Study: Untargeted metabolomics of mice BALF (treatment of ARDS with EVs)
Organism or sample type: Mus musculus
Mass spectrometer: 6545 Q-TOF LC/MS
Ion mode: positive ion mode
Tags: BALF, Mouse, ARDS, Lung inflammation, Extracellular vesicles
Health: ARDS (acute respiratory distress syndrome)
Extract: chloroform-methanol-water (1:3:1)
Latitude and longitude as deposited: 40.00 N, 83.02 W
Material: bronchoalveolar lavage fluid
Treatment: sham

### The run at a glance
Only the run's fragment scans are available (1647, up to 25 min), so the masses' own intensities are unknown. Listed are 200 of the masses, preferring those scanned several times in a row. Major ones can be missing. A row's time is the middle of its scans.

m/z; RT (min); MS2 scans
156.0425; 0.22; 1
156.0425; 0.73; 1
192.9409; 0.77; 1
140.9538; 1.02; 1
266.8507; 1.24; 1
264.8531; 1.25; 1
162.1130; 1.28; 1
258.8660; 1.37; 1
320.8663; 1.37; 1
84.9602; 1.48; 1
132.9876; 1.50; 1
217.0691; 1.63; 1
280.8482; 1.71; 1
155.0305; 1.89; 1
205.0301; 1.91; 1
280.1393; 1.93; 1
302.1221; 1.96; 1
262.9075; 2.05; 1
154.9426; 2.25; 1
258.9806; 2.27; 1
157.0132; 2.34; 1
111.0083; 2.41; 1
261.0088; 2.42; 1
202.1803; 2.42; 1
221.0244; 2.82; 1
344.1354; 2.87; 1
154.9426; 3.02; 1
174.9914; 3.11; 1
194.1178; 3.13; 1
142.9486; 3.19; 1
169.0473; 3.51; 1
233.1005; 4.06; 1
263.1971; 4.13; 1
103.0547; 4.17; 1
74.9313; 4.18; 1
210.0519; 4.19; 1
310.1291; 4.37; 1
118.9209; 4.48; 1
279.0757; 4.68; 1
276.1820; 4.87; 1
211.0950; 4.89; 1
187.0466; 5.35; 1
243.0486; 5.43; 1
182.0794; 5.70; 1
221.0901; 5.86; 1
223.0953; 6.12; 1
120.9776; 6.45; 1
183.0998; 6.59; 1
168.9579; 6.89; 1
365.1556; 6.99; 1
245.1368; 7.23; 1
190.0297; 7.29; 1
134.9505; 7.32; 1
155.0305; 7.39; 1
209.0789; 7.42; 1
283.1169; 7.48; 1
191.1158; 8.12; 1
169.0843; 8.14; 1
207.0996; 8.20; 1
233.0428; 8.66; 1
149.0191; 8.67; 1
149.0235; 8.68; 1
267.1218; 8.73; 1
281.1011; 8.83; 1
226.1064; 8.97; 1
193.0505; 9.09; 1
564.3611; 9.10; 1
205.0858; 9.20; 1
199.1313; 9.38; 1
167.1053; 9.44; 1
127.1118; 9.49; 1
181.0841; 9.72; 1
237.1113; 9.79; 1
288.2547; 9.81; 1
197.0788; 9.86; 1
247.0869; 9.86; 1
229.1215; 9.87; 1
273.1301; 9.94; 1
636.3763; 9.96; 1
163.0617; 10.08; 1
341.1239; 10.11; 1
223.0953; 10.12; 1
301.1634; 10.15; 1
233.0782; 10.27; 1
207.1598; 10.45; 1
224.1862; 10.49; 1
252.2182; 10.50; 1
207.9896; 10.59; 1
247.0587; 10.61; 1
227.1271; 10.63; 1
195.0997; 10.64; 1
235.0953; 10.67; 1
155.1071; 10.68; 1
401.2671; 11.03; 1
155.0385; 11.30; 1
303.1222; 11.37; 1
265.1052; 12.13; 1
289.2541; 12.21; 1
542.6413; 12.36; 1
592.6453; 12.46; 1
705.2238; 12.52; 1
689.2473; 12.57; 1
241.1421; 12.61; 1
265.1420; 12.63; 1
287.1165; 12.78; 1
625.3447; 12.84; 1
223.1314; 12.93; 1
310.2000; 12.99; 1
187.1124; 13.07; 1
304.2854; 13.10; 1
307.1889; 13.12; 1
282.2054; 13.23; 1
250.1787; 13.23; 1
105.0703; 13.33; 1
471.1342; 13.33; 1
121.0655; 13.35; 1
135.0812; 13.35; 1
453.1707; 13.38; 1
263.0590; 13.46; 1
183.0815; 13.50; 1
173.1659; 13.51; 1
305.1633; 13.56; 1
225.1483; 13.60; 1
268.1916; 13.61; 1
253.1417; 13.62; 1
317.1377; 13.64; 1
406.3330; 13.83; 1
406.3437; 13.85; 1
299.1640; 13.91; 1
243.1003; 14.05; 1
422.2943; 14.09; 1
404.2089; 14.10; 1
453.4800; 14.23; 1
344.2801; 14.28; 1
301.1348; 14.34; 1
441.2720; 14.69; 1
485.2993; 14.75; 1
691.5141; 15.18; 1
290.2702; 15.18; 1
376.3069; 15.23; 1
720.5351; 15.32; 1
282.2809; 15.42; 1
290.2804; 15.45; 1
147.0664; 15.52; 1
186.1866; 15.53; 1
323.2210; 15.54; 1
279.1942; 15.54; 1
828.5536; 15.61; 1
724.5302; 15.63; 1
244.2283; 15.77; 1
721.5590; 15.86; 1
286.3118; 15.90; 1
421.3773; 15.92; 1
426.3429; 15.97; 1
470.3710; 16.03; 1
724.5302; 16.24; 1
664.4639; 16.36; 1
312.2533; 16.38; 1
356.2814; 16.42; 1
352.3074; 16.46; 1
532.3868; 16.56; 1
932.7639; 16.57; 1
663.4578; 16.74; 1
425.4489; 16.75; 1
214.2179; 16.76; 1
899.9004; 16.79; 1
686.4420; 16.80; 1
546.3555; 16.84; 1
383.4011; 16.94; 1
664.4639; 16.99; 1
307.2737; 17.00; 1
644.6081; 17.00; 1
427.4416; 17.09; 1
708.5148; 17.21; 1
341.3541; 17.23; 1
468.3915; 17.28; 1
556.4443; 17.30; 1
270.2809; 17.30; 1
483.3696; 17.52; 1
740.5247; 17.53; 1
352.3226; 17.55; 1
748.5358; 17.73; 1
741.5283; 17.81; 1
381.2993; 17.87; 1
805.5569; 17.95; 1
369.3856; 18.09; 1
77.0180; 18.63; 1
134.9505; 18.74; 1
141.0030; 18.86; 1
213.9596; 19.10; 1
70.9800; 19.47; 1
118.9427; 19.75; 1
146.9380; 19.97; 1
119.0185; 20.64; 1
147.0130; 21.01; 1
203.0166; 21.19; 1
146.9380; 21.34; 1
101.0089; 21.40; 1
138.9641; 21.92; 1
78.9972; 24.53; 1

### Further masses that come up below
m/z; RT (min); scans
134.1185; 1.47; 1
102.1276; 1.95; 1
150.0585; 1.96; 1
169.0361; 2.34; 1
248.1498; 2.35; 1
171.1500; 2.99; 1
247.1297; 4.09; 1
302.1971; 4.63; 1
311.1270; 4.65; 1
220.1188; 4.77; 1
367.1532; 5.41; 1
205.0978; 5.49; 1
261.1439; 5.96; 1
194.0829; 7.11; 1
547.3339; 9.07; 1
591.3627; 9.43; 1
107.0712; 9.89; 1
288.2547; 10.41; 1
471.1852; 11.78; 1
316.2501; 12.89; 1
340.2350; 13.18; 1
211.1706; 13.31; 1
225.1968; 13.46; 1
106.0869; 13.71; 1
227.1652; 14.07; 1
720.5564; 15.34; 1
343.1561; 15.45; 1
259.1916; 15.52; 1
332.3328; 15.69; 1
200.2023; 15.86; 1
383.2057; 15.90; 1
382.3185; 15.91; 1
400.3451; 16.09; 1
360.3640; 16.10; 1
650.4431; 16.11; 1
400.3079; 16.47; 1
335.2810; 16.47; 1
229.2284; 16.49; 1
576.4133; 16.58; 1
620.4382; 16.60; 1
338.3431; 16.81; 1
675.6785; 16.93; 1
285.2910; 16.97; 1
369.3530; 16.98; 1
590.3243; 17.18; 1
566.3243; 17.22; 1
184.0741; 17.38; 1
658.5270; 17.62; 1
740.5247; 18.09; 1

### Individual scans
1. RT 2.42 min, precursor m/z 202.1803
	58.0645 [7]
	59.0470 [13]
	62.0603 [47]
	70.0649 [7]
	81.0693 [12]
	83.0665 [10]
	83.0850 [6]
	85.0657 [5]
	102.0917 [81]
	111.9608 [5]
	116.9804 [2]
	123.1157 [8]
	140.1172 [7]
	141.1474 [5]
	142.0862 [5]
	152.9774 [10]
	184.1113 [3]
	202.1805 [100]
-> Likely 4-Hydroxy-1-(2-hydroxyethyl)-2,2,6,6-tetramethylpiperidine, CC1(C)CC(O)CC(C)(C)N1CCO (C11H23NO2, [M+H]+). Confidence 0.74. Class: Piperidines.
Candidates for C11H23NO2 [M+H]+, with the chance of each: 4-Hydroxy-1-(2-hydroxyethyl)-2,2,6,6-tetramethylpiperidine, CC1(C)CC(O)CC(C)(C)N1CCO, p=0.74; 1-(2-hydroxyethyl)-2,2,5,6-tetramethylpiperidin-4-ol, CC1C(O)CC(C)(C)N(CCO)C1C, p=0.04; 1-(2-hydroxyethyl)-2,2,5,5-tetramethylpiperidin-4-ol, CC1(C)CN(CCO)C(C)(C)CC1O, p=0.04; something else, p=0.18

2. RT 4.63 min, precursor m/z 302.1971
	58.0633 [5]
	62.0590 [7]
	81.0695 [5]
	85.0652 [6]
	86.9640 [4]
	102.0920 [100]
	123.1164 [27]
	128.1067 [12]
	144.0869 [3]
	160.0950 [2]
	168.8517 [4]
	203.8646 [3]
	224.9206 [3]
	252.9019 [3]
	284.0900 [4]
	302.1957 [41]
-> Assigned product ions: 128.1067 C7H14NO+, 123.1164 C9H15+, 102.0920 C5H12NO+, 85.0652 C5H9O+, 81.0695 C6H9+. Tentatively CC1(C)CC(OC(=O)CCC(=O)O)CC(C)(C)N1CCO (C15H27NO5, [M+H]+). Confidence 0.68.
Candidates for C15H27NO5 [M+H]+, with the chance of each: CC1(C)CC(OC(=O)CCC(=O)O)CC(C)(C)N1CCO, p=0.68; something else, p=0.32

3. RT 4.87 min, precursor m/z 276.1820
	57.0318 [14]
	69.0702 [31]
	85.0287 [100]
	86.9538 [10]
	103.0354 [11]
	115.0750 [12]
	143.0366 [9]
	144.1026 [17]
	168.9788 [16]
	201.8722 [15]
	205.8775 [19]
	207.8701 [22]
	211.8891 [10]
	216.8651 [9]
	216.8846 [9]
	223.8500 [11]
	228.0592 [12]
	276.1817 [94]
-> acylcarnitine; CAR 6:0;O; C13H25NO5; [M+H]+.

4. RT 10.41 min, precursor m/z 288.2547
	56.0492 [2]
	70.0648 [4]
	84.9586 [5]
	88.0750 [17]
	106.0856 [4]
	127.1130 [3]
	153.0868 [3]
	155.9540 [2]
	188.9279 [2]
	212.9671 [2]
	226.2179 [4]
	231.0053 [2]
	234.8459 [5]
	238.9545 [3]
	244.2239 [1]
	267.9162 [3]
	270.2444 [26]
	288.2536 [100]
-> Losses from the precursor: H2O to 270.2444. [M+H]+ of C16H33NO3; a weak lead is Lauryl diethanolamide, CCCCCCCCCCCC(=O)N(CCO)CCO or something close to it. Confidence 0.58.

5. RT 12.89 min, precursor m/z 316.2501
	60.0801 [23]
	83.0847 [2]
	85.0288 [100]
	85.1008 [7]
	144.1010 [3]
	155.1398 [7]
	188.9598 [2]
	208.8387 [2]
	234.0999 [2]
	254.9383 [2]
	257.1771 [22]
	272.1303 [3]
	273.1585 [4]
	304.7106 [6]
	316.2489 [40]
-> Lipid: CAR 10:0 (C17H33NO4, [M+H]+).

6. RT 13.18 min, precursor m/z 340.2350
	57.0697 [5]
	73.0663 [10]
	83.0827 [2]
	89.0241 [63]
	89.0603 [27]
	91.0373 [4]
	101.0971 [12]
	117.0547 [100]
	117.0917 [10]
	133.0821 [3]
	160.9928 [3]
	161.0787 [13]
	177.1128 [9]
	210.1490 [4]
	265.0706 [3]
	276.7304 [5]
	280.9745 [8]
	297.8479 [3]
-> Likely 2-[2-[2-(2-butoxyethoxy)ethoxy]ethoxy]ethyl ethyl carbonate, CCCCOCCOCCOCCOCCOC(=O)OCC (C15H30O7, [M+NH4]+). Confidence 0.73. Class: Organic carbonic acids and derivatives.
Candidates for C15H30O7 [M+NH4]+, with the chance of each: 2-[2-[2-(2-butoxyethoxy)ethoxy]ethoxy]ethyl ethyl carbonate, CCCCOCCOCCOCCOCCOC(=O)OCC, p=0.73; something else, p=0.27

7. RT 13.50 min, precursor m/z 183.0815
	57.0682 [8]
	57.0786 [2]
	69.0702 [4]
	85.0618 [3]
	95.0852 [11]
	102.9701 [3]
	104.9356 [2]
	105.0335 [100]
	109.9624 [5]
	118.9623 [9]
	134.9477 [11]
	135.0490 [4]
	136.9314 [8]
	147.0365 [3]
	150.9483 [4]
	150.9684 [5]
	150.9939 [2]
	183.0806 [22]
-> Losses from the precursor: C6H6 to 105.0335. [M+H]+ of C13H10O; a weak lead is Benzophenone, O=C(c1ccccc1)c1ccccc1 or something close to it. Confidence 0.60.
Candidates for C13H10O [M+H]+, with the chance of each: Benzophenone, O=C(c1ccccc1)c1ccccc1, p=0.39; something else, p=0.61

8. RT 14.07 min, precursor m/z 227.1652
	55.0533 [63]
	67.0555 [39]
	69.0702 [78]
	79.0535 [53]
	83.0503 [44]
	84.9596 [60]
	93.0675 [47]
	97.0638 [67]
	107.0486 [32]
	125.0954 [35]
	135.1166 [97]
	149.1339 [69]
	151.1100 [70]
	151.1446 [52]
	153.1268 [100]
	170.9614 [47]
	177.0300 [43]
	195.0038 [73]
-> Tentatively Methyl dihydrojasmonate, CCCCCC1C(=O)CCC1CC(=O)OC (C13H22O3, [M+H]+).

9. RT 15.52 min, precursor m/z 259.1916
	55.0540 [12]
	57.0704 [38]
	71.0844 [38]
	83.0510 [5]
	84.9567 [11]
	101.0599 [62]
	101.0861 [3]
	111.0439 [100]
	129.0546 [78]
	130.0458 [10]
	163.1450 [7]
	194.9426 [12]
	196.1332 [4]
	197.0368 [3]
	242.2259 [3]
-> [M+H]+ of C14H26O4; probably Mono(2-ethylhexyl) adipate, CCCCC(CC)COC(=O)CCCCC(=O)O or a near isomer. Confidence 0.80. Class: Fatty Acyls.
Candidates for C14H26O4 [M+H]+, with the chance of each: Mono(2-ethylhexyl) adipate, CCCCC(CC)COC(=O)CCCCC(=O)O, p=0.39; Diisobutyl adipate, CC(C)COC(=O)CCCCC(=O)OCC(C)C, p=0.04; something else, p=0.57

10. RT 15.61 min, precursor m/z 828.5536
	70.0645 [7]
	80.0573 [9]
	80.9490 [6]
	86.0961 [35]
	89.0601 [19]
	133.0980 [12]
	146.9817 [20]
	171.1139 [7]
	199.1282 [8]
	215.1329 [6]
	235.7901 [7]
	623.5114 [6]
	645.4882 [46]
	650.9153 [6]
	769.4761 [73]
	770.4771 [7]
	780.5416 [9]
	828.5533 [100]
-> Losses from the precursor: C3H9N to 769.4761. Fragment formulas: 769.4761 C43H71NaO8P+, 146.9817 C2H5NaO4P+, 86.0961 C5H12N+. Likely the lipid PC O-38:7;O (C46H80NO8P, [M+Na]+). Confidence 0.75.

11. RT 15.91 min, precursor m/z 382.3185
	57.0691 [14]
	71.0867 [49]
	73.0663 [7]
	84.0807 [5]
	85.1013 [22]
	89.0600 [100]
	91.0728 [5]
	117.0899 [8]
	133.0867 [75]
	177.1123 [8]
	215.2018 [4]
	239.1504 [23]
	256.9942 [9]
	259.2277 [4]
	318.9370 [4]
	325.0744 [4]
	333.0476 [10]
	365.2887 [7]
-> Fragments: 239.1504 C10H23O6+, 133.0867 C6H13O3+, 89.0600 C4H9O2+. [M+NH4]+ of C19H40O6; a weak lead is 3,6,9,12,15-Pentaoxatetracosan-1-ol, CCCCCCCCCOCCOCCOCCOCCOCCO or something close to it. Confidence 0.51. Class: Organooxygen compounds.
Candidates for C19H40O6 [M+NH4]+, with the chance of each: 3,6,9,12,15-Pentaoxatetracosan-1-ol, CCCCCCCCCOCCOCCOCCOCCOCCO, p=0.37; CCC(C)CCCCCOCCOCCOCCOCCOCCO, p=0.07; CCCCCCC(C)COCCOCCOCCOCCOCCO, p=0.07; CCCC(C)CCCCOCCOCCOCCOCCOCCO, p=0.05; CCCCCC(C)CCOCCOCCOCCOCCOCCO, p=0.05; something else, p=0.39

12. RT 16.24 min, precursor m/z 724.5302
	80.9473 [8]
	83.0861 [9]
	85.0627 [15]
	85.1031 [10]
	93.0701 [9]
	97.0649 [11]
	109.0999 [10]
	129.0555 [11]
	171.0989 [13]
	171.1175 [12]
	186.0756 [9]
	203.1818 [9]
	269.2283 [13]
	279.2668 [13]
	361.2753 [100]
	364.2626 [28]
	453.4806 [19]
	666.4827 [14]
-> Fragment formulas: 361.2753 C23H37O3+, 269.2283 C20H29+, 171.1175 C13H15+. Likely the lipid PE O-36:5 (C41H74NO7P, [M+H]+). Confidence 0.75.

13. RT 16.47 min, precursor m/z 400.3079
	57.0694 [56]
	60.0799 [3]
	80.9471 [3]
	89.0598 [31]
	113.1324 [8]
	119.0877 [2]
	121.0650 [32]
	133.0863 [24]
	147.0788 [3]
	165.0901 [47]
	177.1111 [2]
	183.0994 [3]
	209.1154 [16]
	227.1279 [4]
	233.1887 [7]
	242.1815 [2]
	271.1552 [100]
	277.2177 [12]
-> Peaks explained: 271.1552 C14H23O5+, 121.0650 C8H9O+, 113.1324 C8H17+, 57.0694 C4H9+. Likely Triton X-45(n=4), CC(C)(C)CC(C)(C)c1ccc(OCCOCCOCCOCCO)cc1 (C22H38O5, [M+NH4]+). Confidence 0.79.
Candidates for C22H38O5 [M+NH4]+, with the chance of each: Triton X-45(n=4), CC(C)(C)CC(C)(C)c1ccc(OCCOCCOCCOCCO)cc1, p=0.79; something else, p=0.21

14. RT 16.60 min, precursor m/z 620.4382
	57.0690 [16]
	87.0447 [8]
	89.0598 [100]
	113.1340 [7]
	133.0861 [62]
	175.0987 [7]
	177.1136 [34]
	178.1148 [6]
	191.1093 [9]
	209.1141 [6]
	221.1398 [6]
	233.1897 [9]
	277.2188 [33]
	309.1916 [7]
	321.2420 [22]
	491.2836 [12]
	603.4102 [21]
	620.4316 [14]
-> Losses from the precursor: NH3 to 603.4102. Fragments: 321.2420 C20H33O3+, 133.0861 C6H13O3+, 89.0598 C4H9O2+. Tentatively Igepal CA, CC(C)(C)CC(C)(C)c1ccc(OCCOCCOCCOCCOCCOCCOCCOCCOCCO)cc1 (C32H58O10, [M+NH4]+). Confidence 0.64. Class: Benzene and substituted derivatives.
Candidates for C32H58O10 [M+NH4]+, with the chance of each: Igepal CA, CC(C)(C)CC(C)(C)c1ccc(OCCOCCOCCOCCOCCOCCOCCOCCOCCO)cc1, p=0.64; CCCCCCCCc1ccc(OCCOCCOCCOCCOCCOCCOCCOCCOCCO)cc1, p=0.06; something else, p=0.30

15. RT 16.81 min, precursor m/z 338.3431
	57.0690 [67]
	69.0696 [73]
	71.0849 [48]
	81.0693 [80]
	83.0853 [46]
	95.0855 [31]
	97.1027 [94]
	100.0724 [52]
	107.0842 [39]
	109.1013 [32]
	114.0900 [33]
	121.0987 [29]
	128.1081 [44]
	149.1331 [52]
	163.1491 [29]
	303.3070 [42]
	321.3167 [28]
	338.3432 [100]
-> Losses from the precursor: NH3 to 321.3167. A weak lead: FA 22:1 amide, C22H43NO, [M+H]+.

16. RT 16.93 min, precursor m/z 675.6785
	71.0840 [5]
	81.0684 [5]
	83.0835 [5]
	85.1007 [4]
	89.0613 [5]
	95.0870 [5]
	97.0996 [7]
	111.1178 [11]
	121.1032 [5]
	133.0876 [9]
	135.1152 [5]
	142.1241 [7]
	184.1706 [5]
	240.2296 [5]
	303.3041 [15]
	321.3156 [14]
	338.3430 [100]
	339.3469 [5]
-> Likely the lipid FA 22:1 amide (C22H43NO, [2M+H]+). Another ion of the same compound would help confirm this. Confidence 0.73.

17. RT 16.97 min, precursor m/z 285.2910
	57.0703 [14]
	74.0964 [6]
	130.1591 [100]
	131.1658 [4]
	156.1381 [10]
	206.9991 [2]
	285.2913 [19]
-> Likely 1,1,3,3-Tetrabutylurea, CCCCN(CCCC)C(O)=[N+](CCCC)CCCC (C17H36N2O, [M+H]+). Confidence 0.72.
Candidates for C17H37N2O [M+H]+, with the chance of each: 1,1,3,3-Tetrabutylurea, CCCCN(CCCC)C(O)=[N+](CCCC)CCCC, p=0.72; something else, p=0.28

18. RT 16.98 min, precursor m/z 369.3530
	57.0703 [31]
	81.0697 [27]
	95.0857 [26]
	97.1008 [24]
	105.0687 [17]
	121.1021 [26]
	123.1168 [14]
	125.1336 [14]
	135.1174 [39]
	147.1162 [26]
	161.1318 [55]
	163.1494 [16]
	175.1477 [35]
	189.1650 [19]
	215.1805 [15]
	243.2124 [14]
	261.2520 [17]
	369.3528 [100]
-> Tentatively Cholesterol, CC(C)CCCC(C)C1CCC2C3CC=C4CC(O)CCC4(C)C3CCC12C (C27H46O, [M+H-H2O]+). Confidence 0.58. Class: Steroids and steroid derivatives.
Candidates for C27H46O [M+H-H2O]+, with the chance of each: Cholesterol, CC(C)CCCC(C)C1CCC2C3CC=C4CC(O)CCC4(C)C3CCC12C, p=0.58; something else, p=0.42

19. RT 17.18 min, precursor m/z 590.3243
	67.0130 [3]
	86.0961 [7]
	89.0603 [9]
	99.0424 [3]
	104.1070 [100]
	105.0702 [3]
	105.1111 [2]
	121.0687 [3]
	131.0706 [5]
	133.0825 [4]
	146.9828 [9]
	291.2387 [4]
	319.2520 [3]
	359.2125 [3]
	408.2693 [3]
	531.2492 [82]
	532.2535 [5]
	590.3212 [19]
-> Losses from the precursor: C3H9N to 531.2492. Fragment formulas: 531.2492 C27H41NaO7P+, 146.9828 C2H5NaO4P+, 104.1070 C5H14NO+, 86.0961 C5H12N+. A weak lead: LPC 22:6, C30H50NO7P, [M+Na]+. Confidence 0.61.

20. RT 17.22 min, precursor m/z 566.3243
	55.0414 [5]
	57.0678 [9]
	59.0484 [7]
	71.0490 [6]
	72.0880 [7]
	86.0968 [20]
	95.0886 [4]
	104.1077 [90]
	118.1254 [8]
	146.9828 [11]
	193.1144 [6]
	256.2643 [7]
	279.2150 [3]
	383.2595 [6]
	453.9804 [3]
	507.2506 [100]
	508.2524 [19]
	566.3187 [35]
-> Losses from the precursor: C3H9N to 507.2506. Assigned ions: 507.2506 C25H41NaO7P+, 146.9828 C2H5NaO4P+, 104.1077 C5H14NO+, 86.0968 C5H12N+. Likely the lipid LPC 20:4 (C28H50NO7P, [M+Na]+). Confidence 0.85.

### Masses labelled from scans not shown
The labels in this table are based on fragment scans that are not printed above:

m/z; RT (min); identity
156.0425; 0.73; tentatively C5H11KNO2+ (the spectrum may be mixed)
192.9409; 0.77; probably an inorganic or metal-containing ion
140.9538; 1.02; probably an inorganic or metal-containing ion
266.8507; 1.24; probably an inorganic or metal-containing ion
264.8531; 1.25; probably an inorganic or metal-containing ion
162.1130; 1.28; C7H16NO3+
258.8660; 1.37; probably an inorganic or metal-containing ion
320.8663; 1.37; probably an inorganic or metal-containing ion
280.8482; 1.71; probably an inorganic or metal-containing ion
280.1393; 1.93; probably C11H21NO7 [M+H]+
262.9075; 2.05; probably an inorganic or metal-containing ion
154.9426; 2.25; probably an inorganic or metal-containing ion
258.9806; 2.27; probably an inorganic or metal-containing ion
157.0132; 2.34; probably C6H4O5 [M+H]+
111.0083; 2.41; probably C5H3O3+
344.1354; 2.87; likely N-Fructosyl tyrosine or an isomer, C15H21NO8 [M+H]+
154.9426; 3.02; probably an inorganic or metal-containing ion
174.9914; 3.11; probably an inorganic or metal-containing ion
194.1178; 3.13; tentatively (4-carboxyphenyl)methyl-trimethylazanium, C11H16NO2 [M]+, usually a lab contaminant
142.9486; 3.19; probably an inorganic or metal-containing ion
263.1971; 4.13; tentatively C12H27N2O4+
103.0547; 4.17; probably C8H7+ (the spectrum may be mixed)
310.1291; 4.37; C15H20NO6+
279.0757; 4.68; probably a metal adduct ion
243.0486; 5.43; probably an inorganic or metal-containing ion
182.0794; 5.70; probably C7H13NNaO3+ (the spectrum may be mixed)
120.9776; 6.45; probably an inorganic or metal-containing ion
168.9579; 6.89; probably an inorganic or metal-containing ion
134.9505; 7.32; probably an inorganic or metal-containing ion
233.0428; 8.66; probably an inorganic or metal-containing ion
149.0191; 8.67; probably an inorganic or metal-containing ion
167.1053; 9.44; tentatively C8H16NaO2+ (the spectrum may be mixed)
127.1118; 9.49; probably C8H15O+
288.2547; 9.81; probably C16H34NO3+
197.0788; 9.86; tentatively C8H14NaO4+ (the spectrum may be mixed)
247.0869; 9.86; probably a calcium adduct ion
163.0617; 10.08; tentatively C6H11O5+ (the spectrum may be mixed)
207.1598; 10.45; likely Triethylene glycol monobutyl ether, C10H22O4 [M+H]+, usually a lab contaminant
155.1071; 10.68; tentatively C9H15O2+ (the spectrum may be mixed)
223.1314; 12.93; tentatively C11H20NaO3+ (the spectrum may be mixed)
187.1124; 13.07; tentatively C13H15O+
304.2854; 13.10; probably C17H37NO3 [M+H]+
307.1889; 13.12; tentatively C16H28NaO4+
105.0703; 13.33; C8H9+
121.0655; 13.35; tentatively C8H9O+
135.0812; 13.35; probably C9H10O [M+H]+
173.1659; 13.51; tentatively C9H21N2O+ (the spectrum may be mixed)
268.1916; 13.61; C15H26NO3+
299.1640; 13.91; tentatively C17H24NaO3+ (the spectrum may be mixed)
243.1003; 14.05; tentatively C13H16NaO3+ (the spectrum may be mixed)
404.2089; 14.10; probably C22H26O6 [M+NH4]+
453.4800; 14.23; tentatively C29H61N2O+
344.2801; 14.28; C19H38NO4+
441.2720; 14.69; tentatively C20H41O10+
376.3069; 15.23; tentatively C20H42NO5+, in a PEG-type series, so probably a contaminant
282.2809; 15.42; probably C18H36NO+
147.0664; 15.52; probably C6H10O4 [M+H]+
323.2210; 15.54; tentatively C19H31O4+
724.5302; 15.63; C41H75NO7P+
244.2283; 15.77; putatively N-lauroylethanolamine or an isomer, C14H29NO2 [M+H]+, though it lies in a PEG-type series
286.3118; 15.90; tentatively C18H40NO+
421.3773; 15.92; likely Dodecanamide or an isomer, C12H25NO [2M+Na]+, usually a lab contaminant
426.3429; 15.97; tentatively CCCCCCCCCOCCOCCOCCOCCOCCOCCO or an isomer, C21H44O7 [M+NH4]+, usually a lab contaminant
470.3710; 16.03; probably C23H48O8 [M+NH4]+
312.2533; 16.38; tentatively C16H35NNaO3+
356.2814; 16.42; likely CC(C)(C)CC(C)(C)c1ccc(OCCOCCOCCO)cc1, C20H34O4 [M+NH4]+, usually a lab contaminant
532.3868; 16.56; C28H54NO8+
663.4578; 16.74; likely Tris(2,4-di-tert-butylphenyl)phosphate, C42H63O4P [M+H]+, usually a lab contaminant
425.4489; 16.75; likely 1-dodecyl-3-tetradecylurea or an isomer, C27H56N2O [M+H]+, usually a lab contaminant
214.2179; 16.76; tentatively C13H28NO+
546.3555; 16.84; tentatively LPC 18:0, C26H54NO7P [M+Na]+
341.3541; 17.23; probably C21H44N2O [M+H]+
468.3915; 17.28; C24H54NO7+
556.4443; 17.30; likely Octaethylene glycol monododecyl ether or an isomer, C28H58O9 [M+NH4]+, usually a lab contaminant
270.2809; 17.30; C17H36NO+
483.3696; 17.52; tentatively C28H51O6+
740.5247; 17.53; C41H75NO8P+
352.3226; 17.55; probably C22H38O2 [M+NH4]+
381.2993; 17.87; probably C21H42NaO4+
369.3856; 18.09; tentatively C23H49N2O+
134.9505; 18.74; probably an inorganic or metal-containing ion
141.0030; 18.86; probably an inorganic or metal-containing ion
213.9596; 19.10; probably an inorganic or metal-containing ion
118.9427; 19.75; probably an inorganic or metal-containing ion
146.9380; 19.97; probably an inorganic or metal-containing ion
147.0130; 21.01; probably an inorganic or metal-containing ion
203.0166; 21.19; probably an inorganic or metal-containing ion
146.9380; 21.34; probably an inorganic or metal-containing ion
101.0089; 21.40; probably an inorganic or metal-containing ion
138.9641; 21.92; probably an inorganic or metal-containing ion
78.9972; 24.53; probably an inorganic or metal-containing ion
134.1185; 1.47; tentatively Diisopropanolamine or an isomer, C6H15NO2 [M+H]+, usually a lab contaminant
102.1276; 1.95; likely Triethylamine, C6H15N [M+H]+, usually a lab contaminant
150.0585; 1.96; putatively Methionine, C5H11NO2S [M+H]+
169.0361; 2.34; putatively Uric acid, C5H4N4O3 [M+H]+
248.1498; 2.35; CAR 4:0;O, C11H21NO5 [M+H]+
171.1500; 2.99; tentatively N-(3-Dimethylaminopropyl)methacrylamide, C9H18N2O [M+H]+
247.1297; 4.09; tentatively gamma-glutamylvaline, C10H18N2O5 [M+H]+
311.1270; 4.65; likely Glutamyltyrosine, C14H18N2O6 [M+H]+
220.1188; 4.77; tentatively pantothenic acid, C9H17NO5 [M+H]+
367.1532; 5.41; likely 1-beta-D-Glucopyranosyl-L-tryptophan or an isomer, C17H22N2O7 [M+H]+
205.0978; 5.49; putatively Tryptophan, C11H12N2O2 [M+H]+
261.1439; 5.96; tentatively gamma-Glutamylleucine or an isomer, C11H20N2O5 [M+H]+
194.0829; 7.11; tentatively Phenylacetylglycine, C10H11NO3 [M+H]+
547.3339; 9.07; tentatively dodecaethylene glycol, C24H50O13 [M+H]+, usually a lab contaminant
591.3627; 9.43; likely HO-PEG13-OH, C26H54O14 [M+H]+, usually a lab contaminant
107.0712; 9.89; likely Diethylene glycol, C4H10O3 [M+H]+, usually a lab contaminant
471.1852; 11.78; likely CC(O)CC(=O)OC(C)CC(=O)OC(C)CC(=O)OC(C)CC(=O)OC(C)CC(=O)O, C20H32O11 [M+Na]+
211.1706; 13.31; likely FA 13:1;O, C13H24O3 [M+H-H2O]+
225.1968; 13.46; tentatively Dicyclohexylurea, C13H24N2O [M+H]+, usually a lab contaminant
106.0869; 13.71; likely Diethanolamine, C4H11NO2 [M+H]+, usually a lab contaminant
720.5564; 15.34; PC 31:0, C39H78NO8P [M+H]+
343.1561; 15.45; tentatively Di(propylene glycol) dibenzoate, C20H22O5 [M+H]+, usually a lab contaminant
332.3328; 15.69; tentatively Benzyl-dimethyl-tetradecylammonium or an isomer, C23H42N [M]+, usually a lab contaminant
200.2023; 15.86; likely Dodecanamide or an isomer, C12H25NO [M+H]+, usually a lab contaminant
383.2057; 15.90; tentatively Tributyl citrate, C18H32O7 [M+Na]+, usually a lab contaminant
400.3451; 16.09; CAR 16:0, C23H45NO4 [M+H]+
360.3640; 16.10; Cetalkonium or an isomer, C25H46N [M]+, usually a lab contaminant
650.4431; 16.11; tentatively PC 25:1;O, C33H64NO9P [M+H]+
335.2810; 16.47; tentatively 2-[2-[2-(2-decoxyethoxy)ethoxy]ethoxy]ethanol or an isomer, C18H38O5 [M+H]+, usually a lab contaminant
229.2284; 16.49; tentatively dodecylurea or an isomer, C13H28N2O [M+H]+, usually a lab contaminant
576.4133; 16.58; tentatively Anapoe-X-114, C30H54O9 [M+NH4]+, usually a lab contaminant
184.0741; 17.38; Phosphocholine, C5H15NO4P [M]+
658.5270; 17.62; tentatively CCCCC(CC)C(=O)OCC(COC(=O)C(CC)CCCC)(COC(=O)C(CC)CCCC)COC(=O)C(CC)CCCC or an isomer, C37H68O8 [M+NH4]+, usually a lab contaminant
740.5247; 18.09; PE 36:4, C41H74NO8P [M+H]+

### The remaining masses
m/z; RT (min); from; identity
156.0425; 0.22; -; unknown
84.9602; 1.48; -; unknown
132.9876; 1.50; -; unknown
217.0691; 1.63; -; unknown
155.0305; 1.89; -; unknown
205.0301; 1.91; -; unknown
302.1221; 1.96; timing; probably [M+Na]+ of the molecule that gives 280.1393 (C11H21NO7)
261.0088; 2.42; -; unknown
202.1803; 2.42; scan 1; likely 4-Hydroxy-1-(2-hydroxyethyl)-2,2,6,6-tetramethylpiperidine, C11H23NO2 [M+H]+, usually a lab contaminant
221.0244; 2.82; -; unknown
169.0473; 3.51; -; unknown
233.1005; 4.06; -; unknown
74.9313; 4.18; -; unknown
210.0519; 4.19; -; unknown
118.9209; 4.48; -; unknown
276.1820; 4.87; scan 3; CAR 6:0;O, C13H25NO5 [M+H]+
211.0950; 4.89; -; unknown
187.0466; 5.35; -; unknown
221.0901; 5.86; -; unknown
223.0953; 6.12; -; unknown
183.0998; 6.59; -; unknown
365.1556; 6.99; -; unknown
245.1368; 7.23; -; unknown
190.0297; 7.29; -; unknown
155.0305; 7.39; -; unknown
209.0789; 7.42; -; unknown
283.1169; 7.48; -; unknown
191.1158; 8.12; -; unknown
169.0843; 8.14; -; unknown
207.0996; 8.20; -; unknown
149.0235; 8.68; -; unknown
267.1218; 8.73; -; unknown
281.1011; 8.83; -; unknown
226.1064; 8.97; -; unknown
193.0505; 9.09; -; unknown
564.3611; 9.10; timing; probably [M+NH4]+ of the molecule that gives 547.3339 (tentatively dodecaethylene glycol), usually a lab contaminant
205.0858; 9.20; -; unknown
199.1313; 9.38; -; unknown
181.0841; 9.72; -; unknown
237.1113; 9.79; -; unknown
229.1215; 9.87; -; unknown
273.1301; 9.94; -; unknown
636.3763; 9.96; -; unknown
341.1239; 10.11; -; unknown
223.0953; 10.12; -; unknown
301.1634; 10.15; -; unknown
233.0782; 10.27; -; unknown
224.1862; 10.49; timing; probably [M+NH4]+ of the molecule that gives 207.1598 (likely Triethylene glycol monobutyl ether), usually a lab contaminant
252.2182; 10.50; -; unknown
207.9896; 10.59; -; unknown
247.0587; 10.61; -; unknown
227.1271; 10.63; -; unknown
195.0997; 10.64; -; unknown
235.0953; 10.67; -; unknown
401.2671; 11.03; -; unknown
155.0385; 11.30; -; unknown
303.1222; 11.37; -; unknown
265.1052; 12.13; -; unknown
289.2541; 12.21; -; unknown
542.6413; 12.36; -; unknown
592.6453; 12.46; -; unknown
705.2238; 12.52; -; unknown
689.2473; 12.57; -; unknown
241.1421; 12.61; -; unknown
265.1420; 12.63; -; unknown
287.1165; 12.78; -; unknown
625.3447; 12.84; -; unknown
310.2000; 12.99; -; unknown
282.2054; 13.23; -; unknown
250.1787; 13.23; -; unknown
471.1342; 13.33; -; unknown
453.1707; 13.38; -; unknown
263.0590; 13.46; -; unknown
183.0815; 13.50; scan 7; tentatively Benzophenone or an isomer, C13H10O [M+H]+, usually a lab contaminant
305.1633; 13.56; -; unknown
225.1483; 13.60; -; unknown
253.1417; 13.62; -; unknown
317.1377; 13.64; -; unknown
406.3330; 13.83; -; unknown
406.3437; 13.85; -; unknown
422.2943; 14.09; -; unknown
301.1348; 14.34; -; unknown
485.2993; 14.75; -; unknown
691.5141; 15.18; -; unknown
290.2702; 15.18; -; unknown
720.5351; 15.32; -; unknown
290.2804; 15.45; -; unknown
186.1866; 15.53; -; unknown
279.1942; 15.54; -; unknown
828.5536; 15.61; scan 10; likely PC O-38:7;O, C46H80NO8P [M+Na]+
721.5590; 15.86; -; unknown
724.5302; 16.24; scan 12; likely PE O-36:5, C41H74NO7P [M+H]+
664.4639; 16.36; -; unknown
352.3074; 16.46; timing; probably [M+NH4]+ of the molecule that gives 335.2810 (C18H38O5), usually a lab contaminant
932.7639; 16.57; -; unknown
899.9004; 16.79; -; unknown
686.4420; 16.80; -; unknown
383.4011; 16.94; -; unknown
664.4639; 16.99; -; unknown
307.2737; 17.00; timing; probably [M+Na]+ of the molecule that gives 285.2910 (likely 1,1,3,3-Tetrabutylurea), usually a lab contaminant
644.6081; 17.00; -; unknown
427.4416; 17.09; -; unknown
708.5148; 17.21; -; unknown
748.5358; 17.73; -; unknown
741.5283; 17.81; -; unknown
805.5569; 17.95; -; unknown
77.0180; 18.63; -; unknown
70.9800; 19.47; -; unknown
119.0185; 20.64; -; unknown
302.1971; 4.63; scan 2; tentatively CC1(C)CC(OC(=O)CCC(=O)O)CC(C)(C)N1CCO, C15H27NO5 [M+H]+, usually a lab contaminant
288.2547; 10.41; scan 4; tentatively Lauryl diethanolamide or an isomer, C16H33NO3 [M+H]+, usually a lab contaminant
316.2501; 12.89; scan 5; CAR 10:0, C17H33NO4 [M+H]+
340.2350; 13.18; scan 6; likely 2-[2-[2-(2-butoxyethoxy)ethoxy]ethoxy]ethyl ethyl carbonate, C15H30O7 [M+NH4]+, usually a lab contaminant
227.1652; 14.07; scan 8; tentatively Methyl dihydrojasmonate, C13H22O3 [M+H]+
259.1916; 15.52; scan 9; likely Mono(2-ethylhexyl) adipate or an isomer, C14H26O4 [M+H]+, usually a lab contaminant
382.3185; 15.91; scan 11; tentatively 3,6,9,12,15-Pentaoxatetracosan-1-ol or an isomer, C19H40O6 [M+NH4]+, usually a lab contaminant
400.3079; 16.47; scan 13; likely Triton X-45(n=4), C22H38O5 [M+NH4]+, usually a lab contaminant
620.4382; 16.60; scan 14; tentatively Igepal CA, C32H58O10 [M+NH4]+, usually a lab contaminant
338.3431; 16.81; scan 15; tentatively FA 22:1 amide, C22H43NO [M+H]+, usually a lab contaminant
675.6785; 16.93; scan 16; likely FA 22:1 amide, C22H43NO [2M+H]+, usually a lab contaminant
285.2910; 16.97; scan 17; likely 1,1,3,3-Tetrabutylurea, C17H36N2O [M+H]+, usually a lab contaminant
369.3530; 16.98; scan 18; tentatively Cholesterol, C27H46O [M+H-H2O]+
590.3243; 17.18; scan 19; tentatively LPC 22:6, C30H50NO7P [M+Na]+
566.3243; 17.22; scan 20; likely LPC 20:4, C28H50NO7P [M+Na]+

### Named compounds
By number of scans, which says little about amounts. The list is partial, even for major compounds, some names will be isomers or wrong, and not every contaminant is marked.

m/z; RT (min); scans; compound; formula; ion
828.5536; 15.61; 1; likely PC O-38:7;O; C46H80NO8P; [M+Na]+
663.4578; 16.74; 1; likely Tris(2,4-di-tert-butylphenyl)phosphate, usually a lab contaminant; C42H63O4P; [M+H]+
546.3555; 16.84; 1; tentatively LPC 18:0; C26H54NO7P; [M+Na]+
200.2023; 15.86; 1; likely Dodecanamide or an isomer, usually a lab contaminant; C12H25NO; [M+H]+
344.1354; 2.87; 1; likely N-Fructosyl tyrosine or an isomer; C15H21NO8; [M+H]+
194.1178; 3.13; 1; tentatively (4-carboxyphenyl)methyl-trimethylazanium, usually a lab contaminant; C11H16NO2; [M]+
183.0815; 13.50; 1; tentatively Benzophenone or an isomer, usually a lab contaminant; C13H10O; [M+H]+
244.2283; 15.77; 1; putatively N-lauroylethanolamine or an isomer; C14H29NO2; [M+H]+
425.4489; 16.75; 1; likely 1-dodecyl-3-tetradecylurea or an isomer, usually a lab contaminant; C27H56N2O; [M+H]+
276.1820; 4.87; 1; CAR 6:0;O; C13H25NO5; [M+H]+
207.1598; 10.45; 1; likely Triethylene glycol monobutyl ether, usually a lab contaminant; C10H22O4; [M+H]+
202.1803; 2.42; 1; likely 4-Hydroxy-1-(2-hydroxyethyl)-2,2,6,6-tetramethylpiperidine, usually a lab contaminant; C11H23NO2; [M+H]+
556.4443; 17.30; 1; likely Octaethylene glycol monododecyl ether or an isomer, usually a lab contaminant; C28H58O9; [M+NH4]+
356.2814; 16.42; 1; likely CC(C)(C)CC(C)(C)c1ccc(OCCOCCOCCO)cc1, usually a lab contaminant; C20H34O4; [M+NH4]+
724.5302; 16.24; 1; likely PE O-36:5; C41H74NO7P; [M+H]+
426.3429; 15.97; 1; tentatively CCCCCCCCCOCCOCCOCCOCCOCCOCCO or an isomer, usually a lab contaminant; C21H44O7; [M+NH4]+
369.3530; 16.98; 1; tentatively Cholesterol; C27H46O; [M+H-H2O]+
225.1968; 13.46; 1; tentatively Dicyclohexylurea, usually a lab contaminant; C13H24N2O; [M+H]+
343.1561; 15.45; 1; tentatively Di(propylene glycol) dibenzoate, usually a lab contaminant; C20H22O5; [M+H]+
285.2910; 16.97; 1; likely 1,1,3,3-Tetrabutylurea, usually a lab contaminant; C17H36N2O; [M+H]+
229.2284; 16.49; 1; tentatively dodecylurea or an isomer, usually a lab contaminant; C13H28N2O; [M+H]+
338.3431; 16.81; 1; tentatively FA 22:1 amide, usually a lab contaminant; C22H43NO; [M+H]+
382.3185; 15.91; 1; tentatively 3,6,9,12,15-Pentaoxatetracosan-1-ol or an isomer, usually a lab contaminant; C19H40O6; [M+NH4]+
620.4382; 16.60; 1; tentatively Igepal CA, usually a lab contaminant; C32H58O10; [M+NH4]+
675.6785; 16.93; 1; likely FA 22:1 amide, usually a lab contaminant; C22H43NO; [2M+H]+
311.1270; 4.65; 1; likely Glutamyltyrosine; C14H18N2O6; [M+H]+
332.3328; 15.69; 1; tentatively Benzyl-dimethyl-tetradecylammonium or an isomer, usually a lab contaminant; C23H42N; [M]+
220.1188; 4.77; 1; tentatively pantothenic acid; C9H17NO5; [M+H]+
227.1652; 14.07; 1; tentatively Methyl dihydrojasmonate; C13H22O3; [M+H]+
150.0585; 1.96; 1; putatively Methionine; C5H11NO2S; [M+H]+
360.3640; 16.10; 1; Cetalkonium or an isomer, usually a lab contaminant; C25H46N; [M]+
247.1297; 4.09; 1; tentatively gamma-glutamylvaline; C10H18N2O5; [M+H]+
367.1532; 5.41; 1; likely 1-beta-D-Glucopyranosyl-L-tryptophan or an isomer; C17H22N2O7; [M+H]+
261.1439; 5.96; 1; tentatively gamma-Glutamylleucine or an isomer; C11H20N2O5; [M+H]+
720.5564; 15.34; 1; PC 31:0; C39H78NO8P; [M+H]+
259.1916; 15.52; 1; likely Mono(2-ethylhexyl) adipate or an isomer, usually a lab contaminant; C14H26O4; [M+H]+
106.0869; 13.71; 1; likely Diethanolamine, usually a lab contaminant; C4H11NO2; [M+H]+
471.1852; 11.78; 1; likely CC(O)CC(=O)OC(C)CC(=O)OC(C)CC(=O)OC(C)CC(=O)OC(C)CC(=O)O; C20H32O11; [M+Na]+
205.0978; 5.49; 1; putatively Tryptophan; C11H12N2O2; [M+H]+
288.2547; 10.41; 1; tentatively Lauryl diethanolamide or an isomer, usually a lab contaminant; C16H33NO3; [M+H]+
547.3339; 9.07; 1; tentatively dodecaethylene glycol, usually a lab contaminant; C24H50O13; [M+H]+
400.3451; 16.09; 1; CAR 16:0; C23H45NO4; [M+H]+
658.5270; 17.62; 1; tentatively CCCCC(CC)C(=O)OCC(COC(=O)C(CC)CCCC)(COC(=O)C(CC)CCCC)COC(=O)C(CC)CCCC or an isomer, usually a lab contaminant; C37H68O8; [M+NH4]+
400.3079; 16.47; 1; likely Triton X-45(n=4), usually a lab contaminant; C22H38O5; [M+NH4]+
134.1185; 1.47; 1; tentatively Diisopropanolamine or an isomer, usually a lab contaminant; C6H15NO2; [M+H]+
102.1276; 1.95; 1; likely Triethylamine, usually a lab contaminant; C6H15N; [M+H]+
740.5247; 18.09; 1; PE 36:4; C41H74NO8P; [M+H]+
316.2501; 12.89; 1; CAR 10:0; C17H33NO4; [M+H]+
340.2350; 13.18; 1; likely 2-[2-[2-(2-butoxyethoxy)ethoxy]ethoxy]ethyl ethyl carbonate, usually a lab contaminant; C15H30O7; [M+NH4]+
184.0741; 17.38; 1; Phosphocholine; C5H15NO4P; [M]+
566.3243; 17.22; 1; likely LPC 20:4; C28H50NO7P; [M+Na]+
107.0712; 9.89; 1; likely Diethylene glycol, usually a lab contaminant; C4H10O3; [M+H]+
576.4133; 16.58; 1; tentatively Anapoe-X-114, usually a lab contaminant; C30H54O9; [M+NH4]+
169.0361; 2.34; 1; putatively Uric acid; C5H4N4O3; [M+H]+
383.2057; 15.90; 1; tentatively Tributyl citrate, usually a lab contaminant; C18H32O7; [M+Na]+
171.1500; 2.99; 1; tentatively N-(3-Dimethylaminopropyl)methacrylamide; C9H18N2O; [M+H]+
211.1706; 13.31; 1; likely FA 13:1;O; C13H24O3; [M+H-H2O]+
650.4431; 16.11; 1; tentatively PC 25:1;O; C33H64NO9P; [M+H]+
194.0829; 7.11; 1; tentatively Phenylacetylglycine; C10H11NO3; [M+H]+
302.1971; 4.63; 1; tentatively CC1(C)CC(OC(=O)CCC(=O)O)CC(C)(C)N1CCO, usually a lab contaminant; C15H27NO5; [M+H]+
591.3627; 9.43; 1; likely HO-PEG13-OH, usually a lab contaminant; C26H54O14; [M+H]+
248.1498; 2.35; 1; CAR 4:0;O; C11H21NO5; [M+H]+
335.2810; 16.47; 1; tentatively 2-[2-[2-(2-decoxyethoxy)ethoxy]ethoxy]ethanol or an isomer, usually a lab contaminant; C18H38O5; [M+H]+
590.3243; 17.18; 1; tentatively LPC 22:6; C30H50NO7P; [M+Na]+